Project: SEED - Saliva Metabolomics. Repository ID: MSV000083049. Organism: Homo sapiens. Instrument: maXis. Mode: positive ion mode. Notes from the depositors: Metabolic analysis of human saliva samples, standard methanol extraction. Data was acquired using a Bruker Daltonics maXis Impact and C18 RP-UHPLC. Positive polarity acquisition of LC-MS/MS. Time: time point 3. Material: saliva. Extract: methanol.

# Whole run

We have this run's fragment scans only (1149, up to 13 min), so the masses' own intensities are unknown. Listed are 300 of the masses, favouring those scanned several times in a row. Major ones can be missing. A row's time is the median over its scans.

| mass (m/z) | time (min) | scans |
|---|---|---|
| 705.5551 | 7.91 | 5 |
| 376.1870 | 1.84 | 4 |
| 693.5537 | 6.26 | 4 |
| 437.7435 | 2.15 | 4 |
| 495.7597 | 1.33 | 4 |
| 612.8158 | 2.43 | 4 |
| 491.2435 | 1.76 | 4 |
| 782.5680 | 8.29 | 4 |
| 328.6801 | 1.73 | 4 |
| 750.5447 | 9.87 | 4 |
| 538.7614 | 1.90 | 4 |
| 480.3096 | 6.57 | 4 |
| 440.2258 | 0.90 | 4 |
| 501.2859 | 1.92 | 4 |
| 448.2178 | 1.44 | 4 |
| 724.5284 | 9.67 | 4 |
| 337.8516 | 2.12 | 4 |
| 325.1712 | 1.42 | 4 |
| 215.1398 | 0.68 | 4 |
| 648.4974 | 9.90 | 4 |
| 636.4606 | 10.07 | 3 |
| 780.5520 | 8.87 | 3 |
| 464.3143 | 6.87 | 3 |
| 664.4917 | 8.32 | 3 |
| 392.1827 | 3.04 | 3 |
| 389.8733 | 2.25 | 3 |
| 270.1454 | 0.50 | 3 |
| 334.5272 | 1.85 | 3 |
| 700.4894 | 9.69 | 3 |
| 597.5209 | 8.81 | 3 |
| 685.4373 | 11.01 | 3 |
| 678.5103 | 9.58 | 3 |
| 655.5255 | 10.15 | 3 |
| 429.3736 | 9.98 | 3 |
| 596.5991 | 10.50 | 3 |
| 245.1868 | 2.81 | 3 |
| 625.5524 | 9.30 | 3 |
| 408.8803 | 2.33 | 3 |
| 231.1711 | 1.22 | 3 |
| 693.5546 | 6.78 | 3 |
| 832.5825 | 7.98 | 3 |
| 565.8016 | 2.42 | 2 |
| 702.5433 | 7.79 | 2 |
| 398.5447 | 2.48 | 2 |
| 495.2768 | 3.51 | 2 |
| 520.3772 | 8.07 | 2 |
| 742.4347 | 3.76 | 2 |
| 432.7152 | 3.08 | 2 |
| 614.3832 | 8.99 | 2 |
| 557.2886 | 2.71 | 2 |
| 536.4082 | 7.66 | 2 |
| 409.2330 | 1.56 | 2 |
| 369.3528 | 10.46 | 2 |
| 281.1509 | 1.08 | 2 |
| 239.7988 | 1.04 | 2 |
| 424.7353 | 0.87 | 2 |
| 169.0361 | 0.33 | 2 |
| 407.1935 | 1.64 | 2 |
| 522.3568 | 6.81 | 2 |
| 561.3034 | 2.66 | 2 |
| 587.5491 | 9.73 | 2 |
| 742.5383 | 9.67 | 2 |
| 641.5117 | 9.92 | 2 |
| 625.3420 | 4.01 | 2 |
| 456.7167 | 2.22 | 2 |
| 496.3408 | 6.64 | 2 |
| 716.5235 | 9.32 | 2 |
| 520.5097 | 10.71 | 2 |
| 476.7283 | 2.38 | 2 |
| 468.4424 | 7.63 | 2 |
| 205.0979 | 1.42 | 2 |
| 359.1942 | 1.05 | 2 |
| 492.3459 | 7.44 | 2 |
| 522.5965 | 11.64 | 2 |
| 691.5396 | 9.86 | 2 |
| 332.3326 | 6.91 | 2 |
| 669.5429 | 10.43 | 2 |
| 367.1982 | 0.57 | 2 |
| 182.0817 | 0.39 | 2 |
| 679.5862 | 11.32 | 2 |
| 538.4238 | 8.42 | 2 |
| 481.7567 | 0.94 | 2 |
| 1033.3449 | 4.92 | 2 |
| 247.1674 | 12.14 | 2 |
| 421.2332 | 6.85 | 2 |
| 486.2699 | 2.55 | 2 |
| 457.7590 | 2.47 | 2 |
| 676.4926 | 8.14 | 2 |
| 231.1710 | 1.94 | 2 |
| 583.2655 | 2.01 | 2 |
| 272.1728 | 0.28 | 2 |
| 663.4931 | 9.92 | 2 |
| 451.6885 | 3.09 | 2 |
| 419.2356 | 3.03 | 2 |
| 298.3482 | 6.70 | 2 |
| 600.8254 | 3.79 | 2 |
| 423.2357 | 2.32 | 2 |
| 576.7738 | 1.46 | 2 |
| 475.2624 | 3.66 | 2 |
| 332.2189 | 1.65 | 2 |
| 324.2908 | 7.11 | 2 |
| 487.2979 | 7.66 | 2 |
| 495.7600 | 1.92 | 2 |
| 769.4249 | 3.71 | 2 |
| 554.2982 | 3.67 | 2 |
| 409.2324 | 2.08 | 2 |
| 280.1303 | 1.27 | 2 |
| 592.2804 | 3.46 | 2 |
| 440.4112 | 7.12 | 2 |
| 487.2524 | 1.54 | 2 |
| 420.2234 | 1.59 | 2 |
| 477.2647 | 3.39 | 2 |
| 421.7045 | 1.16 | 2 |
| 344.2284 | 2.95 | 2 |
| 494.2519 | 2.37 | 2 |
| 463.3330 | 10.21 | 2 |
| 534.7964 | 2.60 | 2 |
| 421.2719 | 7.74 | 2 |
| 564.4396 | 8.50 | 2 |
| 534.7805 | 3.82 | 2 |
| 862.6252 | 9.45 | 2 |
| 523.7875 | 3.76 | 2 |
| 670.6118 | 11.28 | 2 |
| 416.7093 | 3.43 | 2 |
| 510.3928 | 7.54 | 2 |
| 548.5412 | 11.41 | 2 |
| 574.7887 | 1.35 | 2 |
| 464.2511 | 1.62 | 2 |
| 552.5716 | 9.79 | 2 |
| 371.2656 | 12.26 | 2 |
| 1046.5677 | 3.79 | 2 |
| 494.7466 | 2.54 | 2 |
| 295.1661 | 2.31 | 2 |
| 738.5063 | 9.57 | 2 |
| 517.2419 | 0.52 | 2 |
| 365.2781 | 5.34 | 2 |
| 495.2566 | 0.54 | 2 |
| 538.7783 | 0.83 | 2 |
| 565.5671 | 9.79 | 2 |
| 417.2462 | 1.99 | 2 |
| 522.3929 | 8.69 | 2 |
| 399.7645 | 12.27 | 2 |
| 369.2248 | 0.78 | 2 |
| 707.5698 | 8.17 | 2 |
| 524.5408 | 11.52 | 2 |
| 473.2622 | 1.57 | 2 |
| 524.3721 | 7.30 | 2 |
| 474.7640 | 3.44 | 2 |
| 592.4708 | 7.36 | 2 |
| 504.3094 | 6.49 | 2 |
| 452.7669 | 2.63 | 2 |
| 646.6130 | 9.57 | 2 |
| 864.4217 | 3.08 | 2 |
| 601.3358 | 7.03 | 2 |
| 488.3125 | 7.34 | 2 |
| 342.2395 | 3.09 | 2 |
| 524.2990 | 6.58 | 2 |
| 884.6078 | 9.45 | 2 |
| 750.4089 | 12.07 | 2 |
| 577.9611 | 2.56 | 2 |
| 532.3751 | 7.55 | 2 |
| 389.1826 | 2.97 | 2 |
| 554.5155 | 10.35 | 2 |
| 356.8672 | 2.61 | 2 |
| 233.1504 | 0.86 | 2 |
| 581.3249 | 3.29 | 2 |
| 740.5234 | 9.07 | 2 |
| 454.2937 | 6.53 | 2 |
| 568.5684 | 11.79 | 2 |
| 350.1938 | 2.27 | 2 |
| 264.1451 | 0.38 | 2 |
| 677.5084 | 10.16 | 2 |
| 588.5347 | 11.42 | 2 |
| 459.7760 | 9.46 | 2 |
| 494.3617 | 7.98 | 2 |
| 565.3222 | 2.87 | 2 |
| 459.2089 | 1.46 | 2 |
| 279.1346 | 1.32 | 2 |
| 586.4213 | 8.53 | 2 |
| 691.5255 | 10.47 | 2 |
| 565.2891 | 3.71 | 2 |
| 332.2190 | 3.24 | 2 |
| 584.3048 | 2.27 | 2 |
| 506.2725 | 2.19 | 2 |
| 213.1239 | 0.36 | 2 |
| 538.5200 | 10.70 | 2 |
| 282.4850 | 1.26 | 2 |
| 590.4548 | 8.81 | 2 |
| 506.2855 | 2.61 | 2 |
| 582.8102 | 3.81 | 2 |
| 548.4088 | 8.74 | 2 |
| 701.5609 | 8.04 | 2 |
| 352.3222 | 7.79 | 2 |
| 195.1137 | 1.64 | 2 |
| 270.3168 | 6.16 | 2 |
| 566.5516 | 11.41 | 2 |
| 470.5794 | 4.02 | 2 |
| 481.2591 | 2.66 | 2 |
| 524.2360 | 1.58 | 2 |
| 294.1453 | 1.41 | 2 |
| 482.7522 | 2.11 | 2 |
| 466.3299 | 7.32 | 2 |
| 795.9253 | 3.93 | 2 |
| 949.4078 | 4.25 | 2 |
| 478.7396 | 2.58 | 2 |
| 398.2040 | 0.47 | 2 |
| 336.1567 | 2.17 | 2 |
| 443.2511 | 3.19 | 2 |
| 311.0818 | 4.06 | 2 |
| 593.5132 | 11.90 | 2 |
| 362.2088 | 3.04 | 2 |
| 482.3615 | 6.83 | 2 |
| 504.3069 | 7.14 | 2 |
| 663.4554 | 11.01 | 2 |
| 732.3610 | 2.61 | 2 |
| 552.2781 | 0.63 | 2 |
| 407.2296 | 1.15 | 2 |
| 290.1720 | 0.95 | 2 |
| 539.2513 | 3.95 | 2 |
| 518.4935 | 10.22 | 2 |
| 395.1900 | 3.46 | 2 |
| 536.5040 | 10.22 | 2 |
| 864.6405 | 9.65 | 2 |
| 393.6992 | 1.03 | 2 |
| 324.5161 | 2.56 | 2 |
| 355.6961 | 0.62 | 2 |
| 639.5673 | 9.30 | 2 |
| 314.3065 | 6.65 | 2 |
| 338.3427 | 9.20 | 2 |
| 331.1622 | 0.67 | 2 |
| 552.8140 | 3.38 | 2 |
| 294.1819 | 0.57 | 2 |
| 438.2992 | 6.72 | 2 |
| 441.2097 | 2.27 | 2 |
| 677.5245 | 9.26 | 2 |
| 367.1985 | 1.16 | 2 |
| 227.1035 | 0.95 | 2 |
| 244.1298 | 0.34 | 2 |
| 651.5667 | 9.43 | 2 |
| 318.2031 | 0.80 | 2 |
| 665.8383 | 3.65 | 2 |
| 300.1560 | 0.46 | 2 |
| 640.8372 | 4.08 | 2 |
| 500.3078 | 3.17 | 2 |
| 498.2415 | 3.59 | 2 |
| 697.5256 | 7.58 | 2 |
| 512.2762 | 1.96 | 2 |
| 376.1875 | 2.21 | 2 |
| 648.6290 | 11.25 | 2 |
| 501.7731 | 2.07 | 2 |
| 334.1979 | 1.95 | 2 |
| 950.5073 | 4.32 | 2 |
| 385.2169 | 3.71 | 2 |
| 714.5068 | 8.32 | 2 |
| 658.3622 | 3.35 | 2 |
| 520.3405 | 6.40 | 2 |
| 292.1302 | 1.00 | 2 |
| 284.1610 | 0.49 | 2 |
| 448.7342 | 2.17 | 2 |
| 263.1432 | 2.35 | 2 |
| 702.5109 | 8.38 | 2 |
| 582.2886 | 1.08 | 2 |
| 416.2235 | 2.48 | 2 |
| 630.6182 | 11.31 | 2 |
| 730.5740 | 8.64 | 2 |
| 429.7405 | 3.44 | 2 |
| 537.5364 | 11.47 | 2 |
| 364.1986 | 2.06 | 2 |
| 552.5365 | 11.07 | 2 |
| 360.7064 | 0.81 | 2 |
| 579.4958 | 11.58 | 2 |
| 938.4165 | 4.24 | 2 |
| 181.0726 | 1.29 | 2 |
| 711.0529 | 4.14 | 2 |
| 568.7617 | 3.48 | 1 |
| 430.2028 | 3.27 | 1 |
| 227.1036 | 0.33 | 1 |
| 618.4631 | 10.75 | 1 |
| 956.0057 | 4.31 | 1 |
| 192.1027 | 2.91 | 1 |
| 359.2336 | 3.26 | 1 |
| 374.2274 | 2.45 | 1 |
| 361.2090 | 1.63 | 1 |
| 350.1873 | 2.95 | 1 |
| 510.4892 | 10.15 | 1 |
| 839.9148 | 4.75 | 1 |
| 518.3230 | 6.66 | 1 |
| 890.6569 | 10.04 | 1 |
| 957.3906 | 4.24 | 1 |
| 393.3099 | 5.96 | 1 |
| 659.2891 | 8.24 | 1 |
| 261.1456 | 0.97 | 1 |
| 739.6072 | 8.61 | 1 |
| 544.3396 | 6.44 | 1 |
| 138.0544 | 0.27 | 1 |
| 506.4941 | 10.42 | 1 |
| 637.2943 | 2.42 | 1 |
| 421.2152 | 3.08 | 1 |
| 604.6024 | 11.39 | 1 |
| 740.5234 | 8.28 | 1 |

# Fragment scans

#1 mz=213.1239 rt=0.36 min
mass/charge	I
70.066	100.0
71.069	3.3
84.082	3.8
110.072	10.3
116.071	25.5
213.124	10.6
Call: [M+H]+ of C10H16N2O3; probably Pro-Pro, O=C(O)C1CCCN1C(=O)C1CCCN1 or a near isomer. Class: Carboxylic acids and derivatives.
Peaks: 70.066 C4H8N+; 116.071 C5H10NO2+ loss of C5H7NO; 213.124 precursor

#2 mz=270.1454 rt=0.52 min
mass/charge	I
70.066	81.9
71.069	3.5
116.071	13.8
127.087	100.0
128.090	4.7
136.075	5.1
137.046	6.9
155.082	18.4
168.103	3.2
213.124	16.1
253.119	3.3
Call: [M+H]+ of C12H19N3O4; probably Gly-Pro-Pro, NCC(=O)N1CCCC1C(=O)N1CCCC1C(=O)O or a near isomer. Class: Polypeptides.
Peaks: 70.066 C4H8N+; 116.071 C5H10NO2+; 127.087 C6H11N2O+; 136.075 C8H10NO+; 155.082 C7H11N2O2+; 213.124 C10H17N2O3+ loss of C2H3NO

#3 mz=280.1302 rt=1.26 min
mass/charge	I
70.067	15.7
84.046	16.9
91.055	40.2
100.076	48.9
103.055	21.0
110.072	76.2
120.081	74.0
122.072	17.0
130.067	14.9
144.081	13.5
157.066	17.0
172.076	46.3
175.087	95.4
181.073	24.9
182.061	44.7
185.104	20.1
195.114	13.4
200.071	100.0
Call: [M+H]+ of C13H17N3O4; probably asparaginyl-phenylalanine, NC(=O)CC(N)C(=O)NC(Cc1ccccc1)C(=O)O or a near isomer. Class: Carboxylic acids and derivatives.
Peaks: 84.046 C4H6NO+; 91.055 C7H7+; 100.076 C5H10NO+; 103.055 C8H7+; 110.072 C5H8N3+; 120.081 C8H10N+; 122.072 C6H8N3+; 144.081 C10H10N+; 157.066 C11H9O+; 172.076 C11H10NO+; 175.087 C10H11N2O+; 182.061 C12H8NO+; 195.114 C10H15N2O2+ loss of C3H3NO2; 200.071 C12H10NO2+

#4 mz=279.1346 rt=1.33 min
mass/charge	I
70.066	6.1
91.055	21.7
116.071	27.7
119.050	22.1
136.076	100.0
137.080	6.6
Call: [M+H]+ of tyrosyl-proline (C14H18N2O4); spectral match. NC(Cc1ccc(O)cc1)C(=O)N1CCCC1C(=O)O. Class: Organic acids and derivatives > Carboxylic acids and derivatives.
Peaks: 70.066 C4H8N+ pyrrolinium (proline/pyrrolidine immonium); 91.055 C7H7+ benzyl/tropylium; 116.071 C5H10NO2+; 119.050 C8H7O+; 136.076 C8H10NO+ tyrosine immonium

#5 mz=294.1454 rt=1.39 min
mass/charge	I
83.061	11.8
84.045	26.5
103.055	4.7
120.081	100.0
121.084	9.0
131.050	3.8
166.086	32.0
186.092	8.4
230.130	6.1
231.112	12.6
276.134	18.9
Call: [M+H]+ of C14H19N3O4; probably Gln-Phe, NC(=O)CCC(N)C(=O)NC(Cc1ccccc1)C(=O)O or a near isomer. Class: Carboxylic acids and derivatives.
Peaks: 83.061 C4H7N2+; 84.045 C4H6NO+; 103.055 C8H7+; 120.081 C8H10N+; 186.092 C12H12NO+; 230.130 C13H16N3O+ loss of CH2O2 + H2O

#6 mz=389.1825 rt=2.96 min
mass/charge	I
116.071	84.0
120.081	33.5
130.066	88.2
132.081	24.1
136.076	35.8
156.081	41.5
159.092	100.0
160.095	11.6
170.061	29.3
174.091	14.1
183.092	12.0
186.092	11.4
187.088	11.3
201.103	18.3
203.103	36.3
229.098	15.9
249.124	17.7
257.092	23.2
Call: [M+H]+ of C19H24N4O5; probably NC(Cc1c[nH]c2ccccc12)C(=O)NC(CO)C(=O)N1CCCC1C(=O)O or a near isomer. Class: Carboxylic acids and derivatives.
Peaks: 116.071 C5H10NO2+; 120.081 C8H10N+; 130.066 C9H8N+; 132.081 C9H10N+; 136.076 C8H10NO+; 156.081 C11H10N+; 159.092 C10H11N2+; 170.061 C11H8NO+; 174.091 C11H12NO+; 183.092 C12H11N2+; 186.092 C12H12NO+; 187.088 C11H11N2O+; 201.103 C12H13N2O+; 203.103 C8H15N2O4+; 229.098 C13H13N2O2+; 249.124 C13H17N2O3+; 257.092 C14H13N2O3+

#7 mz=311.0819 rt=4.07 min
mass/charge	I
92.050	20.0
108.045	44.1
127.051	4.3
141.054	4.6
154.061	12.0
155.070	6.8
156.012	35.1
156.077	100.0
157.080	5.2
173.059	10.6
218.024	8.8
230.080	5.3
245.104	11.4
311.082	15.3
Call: [M+H]+ of C12H14N4O4S, probably Sulfadimethoxine, COc1cc(NS(=O)(=O)c2ccc(N)cc2)nc(OC)n1. Class: Benzene and substituted derivatives.
Ranked candidates for C12H14N4O4S [M+H]+: 79% Sulfadimethoxine, COc1cc(NS(=O)(=O)c2ccc(N)cc2)nc(OC)n1; 9% sulphamoprine, COc1cc(OC)nc(NS(=O)(=O)c2ccc(N)cc2)n1; 5% Sulfadoxine, COc1ncnc(NS(=O)(=O)c2ccc(N)cc2)c1OC; 7% something else
Peaks: 92.050 C6H6N+; 108.045 C6H6NO+; 127.051 C5H7N2O2+; 154.061 C6H8N3O2+; 156.012 C6H6NO2S+; 156.077 C6H10N3O2+; 173.059 C9H7N3O+•; 218.024 C6H8N3O4S+ loss of C6H7N; 245.104 C12H13N4O2+ loss of H2O2S; 311.082 precursor

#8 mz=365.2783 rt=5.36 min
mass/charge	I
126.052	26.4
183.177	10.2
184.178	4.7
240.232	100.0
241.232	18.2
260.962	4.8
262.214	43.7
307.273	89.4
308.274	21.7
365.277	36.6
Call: [M+Na]+ of C19H38N2O3: Lauramidopropyl betaine, CCCCCCCCCCCC(=O)NCCC[N+](C)(C)CC(=O)[O-], or an isomer much like it. Class: Carboxylic acids and derivatives.
Peaks: 126.052 C4H9NNaO2+; 240.232 C15H30NO+; 307.273 C17H36N2NaO+ loss of C2H2O2; 365.277 precursor

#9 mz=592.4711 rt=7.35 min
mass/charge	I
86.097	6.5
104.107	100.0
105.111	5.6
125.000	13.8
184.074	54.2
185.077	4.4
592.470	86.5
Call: Lipid LPC O-24:1 (C32H66NO6P, [M+H]+), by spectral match. Compound class: ether lysophosphatidylcholine.
Peaks: 86.097 C5H12N+; 104.107 C5H14NO+; 125.000 C2H6O4P+; 184.074 C5H15NO4P+; 592.470 precursor

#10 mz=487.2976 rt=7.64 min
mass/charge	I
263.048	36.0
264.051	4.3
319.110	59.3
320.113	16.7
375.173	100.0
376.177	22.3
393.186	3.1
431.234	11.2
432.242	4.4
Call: Tentatively CC(C)(C)c1cc2c(c(C(C)(C)C)c1)OP(=O)(O)Oc1c(cc(C(C)(C)C)cc1C(C)(C)C)C2 (C29H43O4P, [M+H]+). Class: Organic phosphoric acids and derivatives.
Ranked candidates for C29H43O4P [M+H]+: 53% CC(C)(C)c1cc2c(c(C(C)(C)C)c1)OP(=O)(O)Oc1c(cc(C(C)(C)C)cc1C(C)(C)C)C2; 4% CC(C)(C)c1ccc2c(C(C)(C)C)c1Cc1c(C(C)(C)C)ccc(c1C(C)(C)C)OP(=O)(O)O2; 4% COP1(=O)Oc2c(cc(C(C)(C)C)cc2C(C)(C)C)-c2cc(C(C)(C)C)cc(C(C)(C)C)c2O1; 4% CC(C)(C)c1cc2c(c(C(C)(C)C)c1)Cc1c(cc(C(C)(C)C)cc1C(C)(C)C)OP(=O)(O)O2; 35% something else
Peaks: 263.048 C13H12O4P+; 319.110 C17H20O4P+; 375.173 C21H28O4P+; 431.234 C25H36O4P+ loss of C4H8

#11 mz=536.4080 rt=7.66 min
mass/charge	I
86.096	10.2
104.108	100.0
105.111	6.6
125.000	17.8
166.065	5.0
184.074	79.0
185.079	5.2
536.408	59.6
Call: A weak lead: LPC O-20:1, C28H58NO6P, [M+H]+.
Peaks: 86.096 C5H12N+; 104.108 C5H14NO+; 125.000 C2H6O4P+; 184.074 C5H15NO4P+; 536.408 precursor

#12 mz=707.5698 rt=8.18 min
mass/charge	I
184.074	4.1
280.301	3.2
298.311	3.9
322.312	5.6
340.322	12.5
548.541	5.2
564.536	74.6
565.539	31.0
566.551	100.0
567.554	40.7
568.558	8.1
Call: Lipid PE-Cer 36:0;O3 (C38H79N2O7P, [M+H]+); chains and positions are not fixed.
Peaks: 184.074 C5H15NO4P+; 322.312 C21H40NO+; 340.322 C21H42NO2+; 548.541 C36H70NO2+; 564.536 C36H70NO3+; 566.551 C36H72NO3+

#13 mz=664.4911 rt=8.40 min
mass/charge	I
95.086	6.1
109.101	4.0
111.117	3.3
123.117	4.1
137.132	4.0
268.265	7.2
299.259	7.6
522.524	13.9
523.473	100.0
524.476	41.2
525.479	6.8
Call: Lipid: PE 30:0 (C35H70NO8P, [M+H]+). Sum composition; the individual chains are not resolved.
Peaks: 95.086 C7H11+; 109.101 C8H13+; 123.117 C9H15+; 268.265 C17H34NO+; 299.259 C18H35O3+; 523.473 C33H63O4+

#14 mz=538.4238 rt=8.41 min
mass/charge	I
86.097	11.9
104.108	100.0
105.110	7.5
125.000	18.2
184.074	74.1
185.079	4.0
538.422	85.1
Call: A weak lead: LPC O-20:0, C28H60NO6P, [M+H]+.
Peaks: 86.097 C5H12N+; 104.108 C5H14NO+; 125.000 C2H6O4P+; 184.074 C5H15NO4P+; 538.422 precursor

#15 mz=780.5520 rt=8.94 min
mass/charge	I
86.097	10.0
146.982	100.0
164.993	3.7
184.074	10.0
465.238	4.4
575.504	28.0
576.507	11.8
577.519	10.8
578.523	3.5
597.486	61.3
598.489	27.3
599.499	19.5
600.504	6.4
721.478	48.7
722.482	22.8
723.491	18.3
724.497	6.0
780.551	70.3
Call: A weak lead: PC 34:2, C42H80NO8P, [M+Na]+.
Peaks: 86.097 C5H12N+; 146.982 C2H5NaO4P+; 465.238 C23H39NaO6P+; 577.519 C35H70NaO4+; 721.478 C39H71NaO8P+ loss of C3H9N; 780.551 precursor

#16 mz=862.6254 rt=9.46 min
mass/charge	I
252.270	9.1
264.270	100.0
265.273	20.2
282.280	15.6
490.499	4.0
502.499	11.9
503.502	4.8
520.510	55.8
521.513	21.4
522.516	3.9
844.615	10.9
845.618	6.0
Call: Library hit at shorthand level: Hex2Cer 18:1;O2/16:0 | C46H87NO13 | [M+H]+. Belongs to dihexosylceramide.
Peaks: 252.270 C17H34N+; 264.270 C18H34N+; 282.280 C18H36NO+; 490.499 C33H64NO+; 502.499 C34H64NO+; 520.510 C34H66NO2+; 844.615 C46H86NO12+ loss of H2O

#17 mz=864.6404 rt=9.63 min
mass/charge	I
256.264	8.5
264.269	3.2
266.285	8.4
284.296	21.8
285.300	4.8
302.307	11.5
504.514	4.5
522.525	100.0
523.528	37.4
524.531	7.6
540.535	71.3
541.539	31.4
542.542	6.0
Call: A weak lead: Hex2Cer 34:0;O2, C46H89NO13, [M+H]+.
Peaks: 256.264 C16H34NO+; 266.285 C18H36N+; 284.296 C18H38NO+; 302.307 C18H40NO2+; 504.514 C34H66NO+; 522.525 C34H68NO2+; 540.535 C34H70NO3+

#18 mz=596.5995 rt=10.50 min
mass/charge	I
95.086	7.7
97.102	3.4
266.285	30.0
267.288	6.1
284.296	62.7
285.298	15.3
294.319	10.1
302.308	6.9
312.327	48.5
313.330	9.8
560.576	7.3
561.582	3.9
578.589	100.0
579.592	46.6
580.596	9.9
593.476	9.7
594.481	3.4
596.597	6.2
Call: Level 3: C38H77NO3 | [M+H]+ | Cer 38:0;O2 or isomer. Belongs to ceramide.
Peaks: 95.086 C7H11+; 97.102 C7H13+; 266.285 C18H36N+; 284.296 C18H38NO+; 302.308 C18H40NO2+; 312.327 C20H42NO+; 560.576 C38H74NO+ loss of 2 H2O; 578.589 C38H76NO2+ loss of H2O; 596.597 precursor

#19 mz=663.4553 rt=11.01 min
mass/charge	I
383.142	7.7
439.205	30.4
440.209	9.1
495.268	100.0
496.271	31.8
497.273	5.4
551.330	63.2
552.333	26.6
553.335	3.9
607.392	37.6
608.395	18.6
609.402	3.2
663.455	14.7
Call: C42H63O4P, seen as [M+H]+. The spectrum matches Tris(2,4-di-tert-butylphenyl)phosphate, CC(C)(C)c1ccc(OP(=O)(Oc2ccc(C(C)(C)C)cc2C(C)(C)C)Oc2ccc(C(C)(C)C)cc2C(C)(C)C)c(C(C)(C)C)c1 (MSI level 2). (Organic acids and derivatives > Organic phosphoric acids and derivatives).
Peaks: 383.142 C22H24O4P+; 439.205 C26H32O4P+; 495.268 C30H40O4P+; 551.330 C34H48O4P+; 607.392 C38H56O4P+ loss of C4H8; 663.455 precursor

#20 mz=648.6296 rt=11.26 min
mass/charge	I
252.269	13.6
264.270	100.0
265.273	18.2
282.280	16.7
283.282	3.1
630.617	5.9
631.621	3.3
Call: Fragments are those of a ceramide. Mass fits Cer 18:1;O2/24:1, C42H81NO3, as [M+H]+. Double-bond positions are not determined.
Peaks: 252.269 C17H34N+; 264.270 C18H34N+; 282.280 C18H36NO+

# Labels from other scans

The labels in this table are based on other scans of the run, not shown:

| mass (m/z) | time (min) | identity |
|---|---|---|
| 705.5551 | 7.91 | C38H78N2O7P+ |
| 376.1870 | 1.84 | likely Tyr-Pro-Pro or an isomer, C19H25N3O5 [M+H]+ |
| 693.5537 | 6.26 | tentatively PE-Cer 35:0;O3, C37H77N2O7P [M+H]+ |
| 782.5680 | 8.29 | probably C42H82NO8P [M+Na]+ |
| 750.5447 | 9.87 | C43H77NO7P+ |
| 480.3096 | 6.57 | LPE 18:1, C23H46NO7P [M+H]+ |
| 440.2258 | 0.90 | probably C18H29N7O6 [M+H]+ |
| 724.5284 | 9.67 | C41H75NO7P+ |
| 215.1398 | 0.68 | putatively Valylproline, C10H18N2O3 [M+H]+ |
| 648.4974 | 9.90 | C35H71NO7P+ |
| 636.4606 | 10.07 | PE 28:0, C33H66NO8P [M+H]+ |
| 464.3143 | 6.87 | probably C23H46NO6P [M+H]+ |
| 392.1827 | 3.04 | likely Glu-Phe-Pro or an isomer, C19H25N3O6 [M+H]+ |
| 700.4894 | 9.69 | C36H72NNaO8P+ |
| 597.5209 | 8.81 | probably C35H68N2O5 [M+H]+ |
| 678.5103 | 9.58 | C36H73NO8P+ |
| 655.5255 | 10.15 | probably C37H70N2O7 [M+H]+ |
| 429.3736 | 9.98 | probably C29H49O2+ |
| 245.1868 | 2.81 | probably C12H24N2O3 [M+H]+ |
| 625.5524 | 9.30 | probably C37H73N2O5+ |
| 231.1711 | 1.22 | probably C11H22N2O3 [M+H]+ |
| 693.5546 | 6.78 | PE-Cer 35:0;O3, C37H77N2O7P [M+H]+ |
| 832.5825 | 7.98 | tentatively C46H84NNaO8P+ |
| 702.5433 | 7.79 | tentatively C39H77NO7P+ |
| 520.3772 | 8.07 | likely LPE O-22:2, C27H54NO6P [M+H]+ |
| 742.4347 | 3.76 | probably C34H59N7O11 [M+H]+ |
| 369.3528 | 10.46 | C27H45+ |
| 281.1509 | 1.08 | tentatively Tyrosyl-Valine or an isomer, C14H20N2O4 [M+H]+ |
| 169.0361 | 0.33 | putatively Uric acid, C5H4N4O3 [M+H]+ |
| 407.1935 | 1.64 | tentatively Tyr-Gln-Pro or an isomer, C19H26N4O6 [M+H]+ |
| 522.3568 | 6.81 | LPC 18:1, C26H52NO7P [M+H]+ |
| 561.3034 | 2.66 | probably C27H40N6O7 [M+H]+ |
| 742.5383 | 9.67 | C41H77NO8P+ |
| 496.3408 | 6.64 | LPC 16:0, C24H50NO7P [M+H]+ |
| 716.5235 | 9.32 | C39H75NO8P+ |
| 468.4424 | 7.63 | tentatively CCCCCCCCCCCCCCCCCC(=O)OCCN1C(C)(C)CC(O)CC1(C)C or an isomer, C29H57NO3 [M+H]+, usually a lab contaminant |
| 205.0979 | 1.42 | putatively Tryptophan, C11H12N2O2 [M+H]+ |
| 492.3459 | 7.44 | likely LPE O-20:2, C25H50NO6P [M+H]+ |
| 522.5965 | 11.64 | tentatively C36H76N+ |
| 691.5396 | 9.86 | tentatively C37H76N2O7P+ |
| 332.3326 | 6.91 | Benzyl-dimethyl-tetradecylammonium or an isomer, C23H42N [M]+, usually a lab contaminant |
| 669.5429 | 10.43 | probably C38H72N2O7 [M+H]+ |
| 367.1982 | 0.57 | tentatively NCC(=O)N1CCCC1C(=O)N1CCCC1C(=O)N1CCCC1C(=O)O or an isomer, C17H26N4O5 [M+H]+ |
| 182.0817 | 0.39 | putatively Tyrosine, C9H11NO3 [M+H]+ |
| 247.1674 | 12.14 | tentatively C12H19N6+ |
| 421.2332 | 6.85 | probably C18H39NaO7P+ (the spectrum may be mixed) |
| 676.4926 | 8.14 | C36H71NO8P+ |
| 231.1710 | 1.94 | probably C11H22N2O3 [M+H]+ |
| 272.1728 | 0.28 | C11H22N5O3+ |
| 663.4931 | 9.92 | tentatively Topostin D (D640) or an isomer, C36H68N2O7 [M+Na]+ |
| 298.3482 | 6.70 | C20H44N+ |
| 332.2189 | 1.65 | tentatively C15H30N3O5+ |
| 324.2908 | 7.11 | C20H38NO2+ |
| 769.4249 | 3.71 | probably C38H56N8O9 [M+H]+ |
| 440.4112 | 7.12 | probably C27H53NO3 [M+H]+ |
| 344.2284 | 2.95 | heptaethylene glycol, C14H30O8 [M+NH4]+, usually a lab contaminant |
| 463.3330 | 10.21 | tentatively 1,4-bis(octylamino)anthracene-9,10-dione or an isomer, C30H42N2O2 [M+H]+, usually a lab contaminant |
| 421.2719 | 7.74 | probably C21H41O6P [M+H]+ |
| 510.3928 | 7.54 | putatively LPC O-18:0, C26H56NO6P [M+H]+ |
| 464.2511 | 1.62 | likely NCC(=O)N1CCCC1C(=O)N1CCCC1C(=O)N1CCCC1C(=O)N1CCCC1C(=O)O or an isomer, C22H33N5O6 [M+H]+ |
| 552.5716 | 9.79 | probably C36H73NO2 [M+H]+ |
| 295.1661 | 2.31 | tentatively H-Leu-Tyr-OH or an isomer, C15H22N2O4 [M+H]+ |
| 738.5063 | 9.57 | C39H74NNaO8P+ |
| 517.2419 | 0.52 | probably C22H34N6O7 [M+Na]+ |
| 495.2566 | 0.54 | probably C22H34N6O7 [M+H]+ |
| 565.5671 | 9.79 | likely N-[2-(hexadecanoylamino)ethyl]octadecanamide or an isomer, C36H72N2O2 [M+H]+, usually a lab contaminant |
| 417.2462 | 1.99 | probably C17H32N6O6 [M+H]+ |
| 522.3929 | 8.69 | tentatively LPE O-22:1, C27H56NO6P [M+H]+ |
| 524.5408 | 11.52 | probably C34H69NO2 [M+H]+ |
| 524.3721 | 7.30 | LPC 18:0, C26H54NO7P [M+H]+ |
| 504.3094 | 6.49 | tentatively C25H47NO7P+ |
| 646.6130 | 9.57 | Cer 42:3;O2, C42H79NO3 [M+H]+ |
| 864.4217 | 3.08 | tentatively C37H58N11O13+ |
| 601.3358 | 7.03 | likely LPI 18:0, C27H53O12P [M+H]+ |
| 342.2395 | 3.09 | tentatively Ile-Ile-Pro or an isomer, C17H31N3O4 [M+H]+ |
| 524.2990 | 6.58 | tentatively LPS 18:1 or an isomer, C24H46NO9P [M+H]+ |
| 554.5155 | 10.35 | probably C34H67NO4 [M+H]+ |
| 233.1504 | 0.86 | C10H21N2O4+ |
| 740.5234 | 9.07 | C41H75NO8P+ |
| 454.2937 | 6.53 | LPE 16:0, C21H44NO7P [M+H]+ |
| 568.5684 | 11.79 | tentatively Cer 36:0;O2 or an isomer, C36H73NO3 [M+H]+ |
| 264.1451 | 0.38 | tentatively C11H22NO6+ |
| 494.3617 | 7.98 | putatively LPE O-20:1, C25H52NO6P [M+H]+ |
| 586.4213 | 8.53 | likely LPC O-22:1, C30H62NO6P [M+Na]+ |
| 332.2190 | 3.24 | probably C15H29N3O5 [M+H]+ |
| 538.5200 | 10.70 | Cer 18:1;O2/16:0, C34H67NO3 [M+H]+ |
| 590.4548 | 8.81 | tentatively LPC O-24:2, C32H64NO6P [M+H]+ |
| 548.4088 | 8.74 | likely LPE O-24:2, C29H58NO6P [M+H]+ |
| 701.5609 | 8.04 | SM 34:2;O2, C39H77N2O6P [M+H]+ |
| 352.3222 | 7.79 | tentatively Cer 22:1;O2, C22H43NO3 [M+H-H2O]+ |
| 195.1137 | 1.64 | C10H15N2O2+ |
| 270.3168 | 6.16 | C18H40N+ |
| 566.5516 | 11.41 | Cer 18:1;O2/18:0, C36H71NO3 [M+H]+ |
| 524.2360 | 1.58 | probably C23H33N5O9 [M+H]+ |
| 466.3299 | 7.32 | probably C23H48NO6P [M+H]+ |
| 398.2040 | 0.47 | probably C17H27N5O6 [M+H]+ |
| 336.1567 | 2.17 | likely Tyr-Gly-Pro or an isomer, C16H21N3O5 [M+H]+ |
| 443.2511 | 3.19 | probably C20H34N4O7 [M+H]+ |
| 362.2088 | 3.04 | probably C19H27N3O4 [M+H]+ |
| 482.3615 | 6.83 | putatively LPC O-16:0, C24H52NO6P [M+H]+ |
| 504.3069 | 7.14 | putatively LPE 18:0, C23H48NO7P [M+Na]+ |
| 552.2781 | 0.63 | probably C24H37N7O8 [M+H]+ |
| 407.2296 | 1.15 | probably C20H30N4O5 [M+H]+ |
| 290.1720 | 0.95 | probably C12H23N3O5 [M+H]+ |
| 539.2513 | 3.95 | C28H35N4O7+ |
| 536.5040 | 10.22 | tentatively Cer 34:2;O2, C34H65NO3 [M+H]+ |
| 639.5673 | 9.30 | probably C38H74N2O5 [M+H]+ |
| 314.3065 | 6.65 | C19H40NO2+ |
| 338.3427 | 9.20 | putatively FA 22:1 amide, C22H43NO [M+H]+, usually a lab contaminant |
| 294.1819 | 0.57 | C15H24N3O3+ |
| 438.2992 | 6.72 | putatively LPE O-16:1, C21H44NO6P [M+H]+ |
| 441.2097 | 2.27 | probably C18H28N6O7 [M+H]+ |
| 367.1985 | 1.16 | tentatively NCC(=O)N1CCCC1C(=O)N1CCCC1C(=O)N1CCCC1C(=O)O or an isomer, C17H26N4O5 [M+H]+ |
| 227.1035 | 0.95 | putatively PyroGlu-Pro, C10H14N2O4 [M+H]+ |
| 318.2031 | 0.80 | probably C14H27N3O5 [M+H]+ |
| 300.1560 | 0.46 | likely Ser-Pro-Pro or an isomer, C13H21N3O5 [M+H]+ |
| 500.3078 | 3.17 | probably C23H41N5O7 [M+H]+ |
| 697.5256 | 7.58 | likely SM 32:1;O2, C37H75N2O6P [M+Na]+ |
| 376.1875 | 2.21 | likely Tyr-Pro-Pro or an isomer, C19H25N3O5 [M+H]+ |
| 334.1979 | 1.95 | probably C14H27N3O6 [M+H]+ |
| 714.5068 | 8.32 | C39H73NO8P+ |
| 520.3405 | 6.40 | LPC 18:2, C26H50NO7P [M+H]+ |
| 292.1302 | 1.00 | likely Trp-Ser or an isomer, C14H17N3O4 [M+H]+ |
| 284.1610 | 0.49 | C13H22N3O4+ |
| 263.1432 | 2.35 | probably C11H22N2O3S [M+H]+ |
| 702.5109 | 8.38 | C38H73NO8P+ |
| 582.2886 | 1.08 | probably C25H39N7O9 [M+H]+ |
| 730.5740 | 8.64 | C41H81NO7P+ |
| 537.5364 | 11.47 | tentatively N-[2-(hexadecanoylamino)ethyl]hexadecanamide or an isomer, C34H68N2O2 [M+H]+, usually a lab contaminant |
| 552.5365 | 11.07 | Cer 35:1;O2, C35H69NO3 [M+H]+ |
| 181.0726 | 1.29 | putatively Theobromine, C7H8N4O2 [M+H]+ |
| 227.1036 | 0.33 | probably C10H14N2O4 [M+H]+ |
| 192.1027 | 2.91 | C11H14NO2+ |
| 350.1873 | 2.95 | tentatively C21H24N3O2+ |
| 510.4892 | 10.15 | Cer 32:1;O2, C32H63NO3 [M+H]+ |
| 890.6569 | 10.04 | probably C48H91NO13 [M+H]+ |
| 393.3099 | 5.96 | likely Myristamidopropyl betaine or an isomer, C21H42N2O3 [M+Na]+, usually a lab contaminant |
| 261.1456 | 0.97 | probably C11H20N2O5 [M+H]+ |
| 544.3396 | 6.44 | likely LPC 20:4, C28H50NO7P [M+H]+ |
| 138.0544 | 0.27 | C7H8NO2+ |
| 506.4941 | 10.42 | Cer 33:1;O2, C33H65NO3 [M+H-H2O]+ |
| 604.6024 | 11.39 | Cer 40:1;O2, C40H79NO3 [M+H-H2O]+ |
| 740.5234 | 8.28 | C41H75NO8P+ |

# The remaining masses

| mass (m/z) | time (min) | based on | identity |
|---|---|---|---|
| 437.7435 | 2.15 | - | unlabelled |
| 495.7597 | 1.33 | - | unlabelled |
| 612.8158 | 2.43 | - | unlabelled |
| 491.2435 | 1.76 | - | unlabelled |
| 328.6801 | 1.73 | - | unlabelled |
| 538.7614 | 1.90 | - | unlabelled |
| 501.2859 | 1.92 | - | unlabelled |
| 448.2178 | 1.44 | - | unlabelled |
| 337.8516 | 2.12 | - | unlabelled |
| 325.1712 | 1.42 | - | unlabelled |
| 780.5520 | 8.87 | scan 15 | tentatively PC 34:2, C42H80NO8P [M+Na]+ |
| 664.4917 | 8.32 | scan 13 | PE 30:0, C35H70NO8P [M+H]+ |
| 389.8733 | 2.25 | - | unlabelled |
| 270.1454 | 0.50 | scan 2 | likely Gly-Pro-Pro or an isomer, C12H19N3O4 [M+H]+ |
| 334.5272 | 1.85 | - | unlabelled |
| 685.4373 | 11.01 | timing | probably [M+Na]+ of the molecule that gives 663.4554 (putatively Tris(2,4-di-tert-butylphenyl)phosphate), usually a lab contaminant |
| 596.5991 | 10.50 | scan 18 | tentatively Cer 38:0;O2 or an isomer, C38H77NO3 [M+H]+ |
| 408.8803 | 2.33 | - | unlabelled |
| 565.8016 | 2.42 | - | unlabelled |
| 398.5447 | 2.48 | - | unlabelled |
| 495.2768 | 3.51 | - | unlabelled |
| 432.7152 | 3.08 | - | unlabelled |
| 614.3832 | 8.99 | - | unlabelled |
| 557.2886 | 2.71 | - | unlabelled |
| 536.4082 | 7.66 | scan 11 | tentatively LPC O-20:1, C28H58NO6P [M+H]+ |
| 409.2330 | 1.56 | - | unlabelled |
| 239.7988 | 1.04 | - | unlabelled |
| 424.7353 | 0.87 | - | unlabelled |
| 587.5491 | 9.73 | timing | probably [M+Na]+ of the molecule that gives 565.5671 (likely N-[2-(hexadecanoylamino)ethyl]octadecanamide or an isomer), usually a lab contaminant |
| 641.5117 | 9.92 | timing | probably [M+H]+ of the molecule that gives 663.4931 (tentatively Topostin D (D640) or an isomer) |
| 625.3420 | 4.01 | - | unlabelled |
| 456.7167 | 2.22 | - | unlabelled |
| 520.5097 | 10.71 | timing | probably [M+H-H2O]+ of the molecule that gives 538.5200 (Cer 18:1;O2/16:0) |
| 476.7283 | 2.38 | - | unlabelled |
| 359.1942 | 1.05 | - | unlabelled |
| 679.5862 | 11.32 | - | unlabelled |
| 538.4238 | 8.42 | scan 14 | tentatively LPC O-20:0, C28H60NO6P [M+H]+ |
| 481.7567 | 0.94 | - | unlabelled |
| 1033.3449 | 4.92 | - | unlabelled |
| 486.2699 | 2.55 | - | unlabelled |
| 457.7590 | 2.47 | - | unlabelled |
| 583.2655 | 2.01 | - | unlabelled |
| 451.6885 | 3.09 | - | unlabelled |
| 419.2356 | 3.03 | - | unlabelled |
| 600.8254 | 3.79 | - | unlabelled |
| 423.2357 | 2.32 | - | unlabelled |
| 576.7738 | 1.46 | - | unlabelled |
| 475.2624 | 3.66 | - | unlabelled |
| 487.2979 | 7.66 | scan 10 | tentatively CC(C)(C)c1cc2c(c(C(C)(C)C)c1)OP(=O)(O)Oc1c(cc(C(C)(C)C)cc1C(C)(C)C)C2, C29H43O4P [M+H]+, usually a lab contaminant |
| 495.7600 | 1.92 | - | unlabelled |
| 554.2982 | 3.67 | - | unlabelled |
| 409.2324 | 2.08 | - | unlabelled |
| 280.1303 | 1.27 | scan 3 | likely asparaginyl-phenylalanine or an isomer, C13H17N3O4 [M+H]+ |
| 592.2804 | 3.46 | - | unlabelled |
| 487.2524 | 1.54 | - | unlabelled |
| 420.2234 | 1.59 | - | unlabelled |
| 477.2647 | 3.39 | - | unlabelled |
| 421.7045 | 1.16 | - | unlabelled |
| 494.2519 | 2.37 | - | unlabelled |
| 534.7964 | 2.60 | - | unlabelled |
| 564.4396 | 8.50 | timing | probably [M+H]+ of the molecule that gives 586.4213 (likely LPC O-22:1) |
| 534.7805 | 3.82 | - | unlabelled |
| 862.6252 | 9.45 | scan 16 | putatively Hex2Cer 18:1;O2/16:0, C46H87NO13 [M+H]+ |
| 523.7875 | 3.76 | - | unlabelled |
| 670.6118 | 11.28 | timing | probably [M+Na]+ of the molecule that gives 648.6290 (Cer 18:1;O2/24:1) |
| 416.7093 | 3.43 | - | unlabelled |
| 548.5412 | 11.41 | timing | probably [M+H-H2O]+ of the molecule that gives 566.5516 (Cer 18:1;O2/18:0) |
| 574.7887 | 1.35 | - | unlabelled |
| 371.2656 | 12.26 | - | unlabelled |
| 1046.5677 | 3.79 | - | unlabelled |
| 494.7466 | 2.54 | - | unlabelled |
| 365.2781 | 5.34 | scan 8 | Lauramidopropyl betaine or an isomer, C19H38N2O3 [M+Na]+, usually a lab contaminant |
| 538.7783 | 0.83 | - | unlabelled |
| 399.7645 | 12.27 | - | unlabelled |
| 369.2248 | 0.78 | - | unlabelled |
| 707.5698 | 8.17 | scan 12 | PE-Cer 36:0;O3, C38H79N2O7P [M+H]+ |
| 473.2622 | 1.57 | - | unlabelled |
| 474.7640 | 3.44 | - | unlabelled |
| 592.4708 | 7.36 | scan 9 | putatively LPC O-24:1, C32H66NO6P [M+H]+ |
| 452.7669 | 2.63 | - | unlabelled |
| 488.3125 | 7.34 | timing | probably [M+Na]+ of the molecule that gives 466.3299 (C23H48NO6P) |
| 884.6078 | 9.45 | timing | probably [M+Na]+ of the molecule that gives 862.6252 (putatively Hex2Cer 18:1;O2/16:0) |
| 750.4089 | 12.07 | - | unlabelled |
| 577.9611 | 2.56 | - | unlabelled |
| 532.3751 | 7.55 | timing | probably [M+Na]+ of the molecule that gives 510.3928 (putatively LPC O-18:0) |
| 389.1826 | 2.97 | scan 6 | likely NC(Cc1c[nH]c2ccccc12)C(=O)NC(CO)C(=O)N1CCCC1C(=O)O or an isomer, C19H24N4O5 [M+H]+ |
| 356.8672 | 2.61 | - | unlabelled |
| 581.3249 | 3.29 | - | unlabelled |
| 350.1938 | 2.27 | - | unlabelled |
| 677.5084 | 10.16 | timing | probably [M+Na]+ of the molecule that gives 655.5255 (C37H70N2O7) |
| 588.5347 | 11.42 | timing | probably [M+Na]+ of the molecule that gives 566.5516 (Cer 18:1;O2/18:0) |
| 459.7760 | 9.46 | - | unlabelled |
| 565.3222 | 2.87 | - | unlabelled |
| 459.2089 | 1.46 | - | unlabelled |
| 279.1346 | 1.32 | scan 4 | putatively tyrosyl-proline, C14H18N2O4 [M+H]+ |
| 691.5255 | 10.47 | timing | probably [M+Na]+ of the molecule that gives 669.5429 (C38H72N2O7) |
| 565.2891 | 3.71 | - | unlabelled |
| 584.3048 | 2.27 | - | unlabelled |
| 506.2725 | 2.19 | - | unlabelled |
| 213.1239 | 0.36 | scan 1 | likely Pro-Pro or an isomer, C10H16N2O3 [M+H]+ |
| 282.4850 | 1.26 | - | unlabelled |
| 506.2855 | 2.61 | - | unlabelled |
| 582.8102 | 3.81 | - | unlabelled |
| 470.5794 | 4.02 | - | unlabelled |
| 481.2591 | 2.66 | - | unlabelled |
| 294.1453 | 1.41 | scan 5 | likely Gln-Phe or an isomer, C14H19N3O4 [M+H]+ |
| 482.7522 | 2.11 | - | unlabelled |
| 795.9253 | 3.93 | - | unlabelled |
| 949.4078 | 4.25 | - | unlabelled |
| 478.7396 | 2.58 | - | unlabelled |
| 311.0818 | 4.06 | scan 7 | likely Sulfadimethoxine, C12H14N4O4S [M+H]+, often an added standard |
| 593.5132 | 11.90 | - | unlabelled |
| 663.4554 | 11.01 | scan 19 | putatively Tris(2,4-di-tert-butylphenyl)phosphate, C42H63O4P [M+H]+, usually a lab contaminant |
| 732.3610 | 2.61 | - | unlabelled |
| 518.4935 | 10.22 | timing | probably [M+H-H2O]+ of the molecule that gives 536.5040 (tentatively Cer 34:2;O2) |
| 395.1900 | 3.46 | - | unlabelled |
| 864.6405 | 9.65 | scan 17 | tentatively Hex2Cer 34:0;O2, C46H89NO13 [M+H]+ |
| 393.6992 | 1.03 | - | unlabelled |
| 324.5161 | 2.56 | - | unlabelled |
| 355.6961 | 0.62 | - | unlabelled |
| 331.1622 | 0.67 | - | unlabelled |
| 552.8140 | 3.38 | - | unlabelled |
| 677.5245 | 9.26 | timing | probably [M+K]+ of the molecule that gives 639.5673 (C38H74N2O5) |
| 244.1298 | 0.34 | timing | probably [M+NH4]+ of the molecule that gives 227.1036 (C10H14N2O4) |
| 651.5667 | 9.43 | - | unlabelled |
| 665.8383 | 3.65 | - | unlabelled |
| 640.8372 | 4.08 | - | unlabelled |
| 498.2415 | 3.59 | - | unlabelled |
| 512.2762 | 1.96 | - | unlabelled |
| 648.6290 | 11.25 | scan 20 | Cer 18:1;O2/24:1, C42H81NO3 [M+H]+ |
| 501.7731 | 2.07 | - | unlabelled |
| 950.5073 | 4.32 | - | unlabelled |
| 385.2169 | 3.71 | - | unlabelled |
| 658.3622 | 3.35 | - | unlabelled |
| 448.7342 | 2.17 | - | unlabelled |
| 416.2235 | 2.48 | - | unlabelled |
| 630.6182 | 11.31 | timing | probably [M+H-H2O]+ of the molecule that gives 648.6290 (Cer 18:1;O2/24:1) |
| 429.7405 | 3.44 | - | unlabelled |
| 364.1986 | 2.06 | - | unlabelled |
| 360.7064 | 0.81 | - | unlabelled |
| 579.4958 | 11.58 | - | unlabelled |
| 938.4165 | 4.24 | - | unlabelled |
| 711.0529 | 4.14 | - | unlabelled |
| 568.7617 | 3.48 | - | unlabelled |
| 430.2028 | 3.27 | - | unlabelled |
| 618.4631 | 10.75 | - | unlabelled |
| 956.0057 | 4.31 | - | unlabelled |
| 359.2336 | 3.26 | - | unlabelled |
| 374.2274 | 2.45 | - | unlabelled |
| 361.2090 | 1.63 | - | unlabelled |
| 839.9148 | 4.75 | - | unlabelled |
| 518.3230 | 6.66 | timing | probably [M+Na]+ of the molecule that gives 496.3408 (LPC 16:0) |
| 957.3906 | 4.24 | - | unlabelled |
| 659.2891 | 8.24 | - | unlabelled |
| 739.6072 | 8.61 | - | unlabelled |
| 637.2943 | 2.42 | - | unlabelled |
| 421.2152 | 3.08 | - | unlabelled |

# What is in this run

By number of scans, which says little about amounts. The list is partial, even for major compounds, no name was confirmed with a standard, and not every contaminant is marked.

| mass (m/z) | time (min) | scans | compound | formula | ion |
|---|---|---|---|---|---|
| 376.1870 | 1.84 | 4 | likely Tyr-Pro-Pro or an isomer | C19H25N3O5 | [M+H]+ |
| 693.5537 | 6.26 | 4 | tentatively PE-Cer 35:0;O3 | C37H77N2O7P | [M+H]+ |
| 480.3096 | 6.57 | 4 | LPE 18:1 | C23H46NO7P | [M+H]+ |
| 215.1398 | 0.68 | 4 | putatively Valylproline | C10H18N2O3 | [M+H]+ |
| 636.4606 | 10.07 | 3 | PE 28:0 | C33H66NO8P | [M+H]+ |
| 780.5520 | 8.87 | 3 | tentatively PC 34:2 | C42H80NO8P | [M+Na]+ |
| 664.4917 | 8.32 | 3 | PE 30:0 | C35H70NO8P | [M+H]+ |
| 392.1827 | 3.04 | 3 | likely Glu-Phe-Pro or an isomer | C19H25N3O6 | [M+H]+ |
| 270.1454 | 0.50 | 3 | likely Gly-Pro-Pro or an isomer | C12H19N3O4 | [M+H]+ |
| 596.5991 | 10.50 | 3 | tentatively Cer 38:0;O2 or an isomer | C38H77NO3 | [M+H]+ |
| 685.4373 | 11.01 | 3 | putatively Tris(2,4-di-tert-butylphenyl)phosphate, usually a lab contaminant | C42H63O4P | probably [M+Na]+ |
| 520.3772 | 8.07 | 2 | likely LPE O-22:2 | C27H54NO6P | [M+H]+ |
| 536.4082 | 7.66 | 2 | tentatively LPC O-20:1 | C28H58NO6P | [M+H]+ |
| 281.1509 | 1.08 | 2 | tentatively Tyrosyl-Valine or an isomer | C14H20N2O4 | [M+H]+ |
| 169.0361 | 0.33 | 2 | putatively Uric acid | C5H4N4O3 | [M+H]+ |
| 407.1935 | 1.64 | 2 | tentatively Tyr-Gln-Pro or an isomer | C19H26N4O6 | [M+H]+ |
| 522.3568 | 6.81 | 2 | LPC 18:1 | C26H52NO7P | [M+H]+ |
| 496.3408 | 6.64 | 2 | LPC 16:0 | C24H50NO7P | [M+H]+ |
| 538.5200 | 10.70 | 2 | Cer 18:1;O2/16:0 | C34H67NO3 | [M+H]+ |
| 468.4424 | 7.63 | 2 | tentatively CCCCCCCCCCCCCCCCCC(=O)OCCN1C(C)(C)CC(O)CC1(C)C or an isomer, usually a lab contaminant | C29H57NO3 | [M+H]+ |
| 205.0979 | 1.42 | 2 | putatively Tryptophan | C11H12N2O2 | [M+H]+ |
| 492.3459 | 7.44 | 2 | likely LPE O-20:2 | C25H50NO6P | [M+H]+ |
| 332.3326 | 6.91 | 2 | Benzyl-dimethyl-tetradecylammonium or an isomer, usually a lab contaminant | C23H42N | [M]+ |
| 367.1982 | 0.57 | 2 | tentatively NCC(=O)N1CCCC1C(=O)N1CCCC1C(=O)N1CCCC1C(=O)O or an isomer | C17H26N4O5 | [M+H]+ |
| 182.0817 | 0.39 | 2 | putatively Tyrosine | C9H11NO3 | [M+H]+ |
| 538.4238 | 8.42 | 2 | tentatively LPC O-20:0 | C28H60NO6P | [M+H]+ |
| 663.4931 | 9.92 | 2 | tentatively Topostin D (D640) or an isomer | C36H68N2O7 | [M+Na]+ |
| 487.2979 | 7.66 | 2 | tentatively CC(C)(C)c1cc2c(c(C(C)(C)C)c1)OP(=O)(O)Oc1c(cc(C(C)(C)C)cc1C(C)(C)C)C2, usually a lab contaminant | C29H43O4P | [M+H]+ |
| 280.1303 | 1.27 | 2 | likely asparaginyl-phenylalanine or an isomer | C13H17N3O4 | [M+H]+ |
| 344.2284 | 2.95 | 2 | heptaethylene glycol, usually a lab contaminant | C14H30O8 | [M+NH4]+ |
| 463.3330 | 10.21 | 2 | tentatively 1,4-bis(octylamino)anthracene-9,10-dione or an isomer, usually a lab contaminant | C30H42N2O2 | [M+H]+ |
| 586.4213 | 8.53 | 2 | likely LPC O-22:1 | C30H62NO6P | [M+Na]+ |
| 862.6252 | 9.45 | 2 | putatively Hex2Cer 18:1;O2/16:0 | C46H87NO13 | [M+H]+ |
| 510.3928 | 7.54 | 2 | putatively LPC O-18:0 | C26H56NO6P | [M+H]+ |
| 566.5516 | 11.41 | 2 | Cer 18:1;O2/18:0 | C36H71NO3 | [M+H]+ |
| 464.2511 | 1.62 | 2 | likely NCC(=O)N1CCCC1C(=O)N1CCCC1C(=O)N1CCCC1C(=O)N1CCCC1C(=O)O or an isomer | C22H33N5O6 | [M+H]+ |
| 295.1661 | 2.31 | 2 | tentatively H-Leu-Tyr-OH or an isomer | C15H22N2O4 | [M+H]+ |
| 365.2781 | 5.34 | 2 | Lauramidopropyl betaine or an isomer, usually a lab contaminant | C19H38N2O3 | [M+Na]+ |
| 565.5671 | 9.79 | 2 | likely N-[2-(hexadecanoylamino)ethyl]octadecanamide or an isomer, usually a lab contaminant | C36H72N2O2 | [M+H]+ |
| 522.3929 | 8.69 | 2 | tentatively LPE O-22:1 | C27H56NO6P | [M+H]+ |
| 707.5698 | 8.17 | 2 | PE-Cer 36:0;O3 | C38H79N2O7P | [M+H]+ |
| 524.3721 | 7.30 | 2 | LPC 18:0 | C26H54NO7P | [M+H]+ |
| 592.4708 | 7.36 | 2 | putatively LPC O-24:1 | C32H66NO6P | [M+H]+ |
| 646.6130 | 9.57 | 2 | Cer 42:3;O2 | C42H79NO3 | [M+H]+ |
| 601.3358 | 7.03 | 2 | likely LPI 18:0 | C27H53O12P | [M+H]+ |
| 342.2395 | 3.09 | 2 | tentatively Ile-Ile-Pro or an isomer | C17H31N3O4 | [M+H]+ |
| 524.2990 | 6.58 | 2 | tentatively LPS 18:1 or an isomer | C24H46NO9P | [M+H]+ |
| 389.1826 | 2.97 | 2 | likely NC(Cc1c[nH]c2ccccc12)C(=O)NC(CO)C(=O)N1CCCC1C(=O)O or an isomer | C19H24N4O5 | [M+H]+ |
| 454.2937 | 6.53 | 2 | LPE 16:0 | C21H44NO7P | [M+H]+ |
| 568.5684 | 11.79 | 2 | tentatively Cer 36:0;O2 or an isomer | C36H73NO3 | [M+H]+ |
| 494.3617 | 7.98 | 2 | putatively LPE O-20:1 | C25H52NO6P | [M+H]+ |
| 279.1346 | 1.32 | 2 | putatively tyrosyl-proline | C14H18N2O4 | [M+H]+ |
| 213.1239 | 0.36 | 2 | likely Pro-Pro or an isomer | C10H16N2O3 | [M+H]+ |
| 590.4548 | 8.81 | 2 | tentatively LPC O-24:2 | C32H64NO6P | [M+H]+ |
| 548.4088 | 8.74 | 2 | likely LPE O-24:2 | C29H58NO6P | [M+H]+ |
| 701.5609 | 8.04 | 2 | SM 34:2;O2 | C39H77N2O6P | [M+H]+ |
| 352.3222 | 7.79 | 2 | tentatively Cer 22:1;O2 | C22H43NO3 | [M+H-H2O]+ |
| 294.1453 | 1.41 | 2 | likely Gln-Phe or an isomer | C14H19N3O4 | [M+H]+ |
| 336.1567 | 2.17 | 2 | likely Tyr-Gly-Pro or an isomer | C16H21N3O5 | [M+H]+ |
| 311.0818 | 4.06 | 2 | likely Sulfadimethoxine, often an added standard | C12H14N4O4S | [M+H]+ |
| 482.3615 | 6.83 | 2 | putatively LPC O-16:0 | C24H52NO6P | [M+H]+ |
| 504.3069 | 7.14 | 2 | putatively LPE 18:0 | C23H48NO7P | [M+Na]+ |
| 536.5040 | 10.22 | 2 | tentatively Cer 34:2;O2 | C34H65NO3 | [M+H]+ |
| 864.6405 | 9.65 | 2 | tentatively Hex2Cer 34:0;O2 | C46H89NO13 | [M+H]+ |
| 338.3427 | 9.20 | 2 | putatively FA 22:1 amide, usually a lab contaminant | C22H43NO | [M+H]+ |
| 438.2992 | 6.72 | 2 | putatively LPE O-16:1 | C21H44NO6P | [M+H]+ |
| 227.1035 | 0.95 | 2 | putatively PyroGlu-Pro | C10H14N2O4 | [M+H]+ |
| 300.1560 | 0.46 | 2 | likely Ser-Pro-Pro or an isomer | C13H21N3O5 | [M+H]+ |
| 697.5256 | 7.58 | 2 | likely SM 32:1;O2 | C37H75N2O6P | [M+Na]+ |
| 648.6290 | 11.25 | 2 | Cer 18:1;O2/24:1 | C42H81NO3 | [M+H]+ |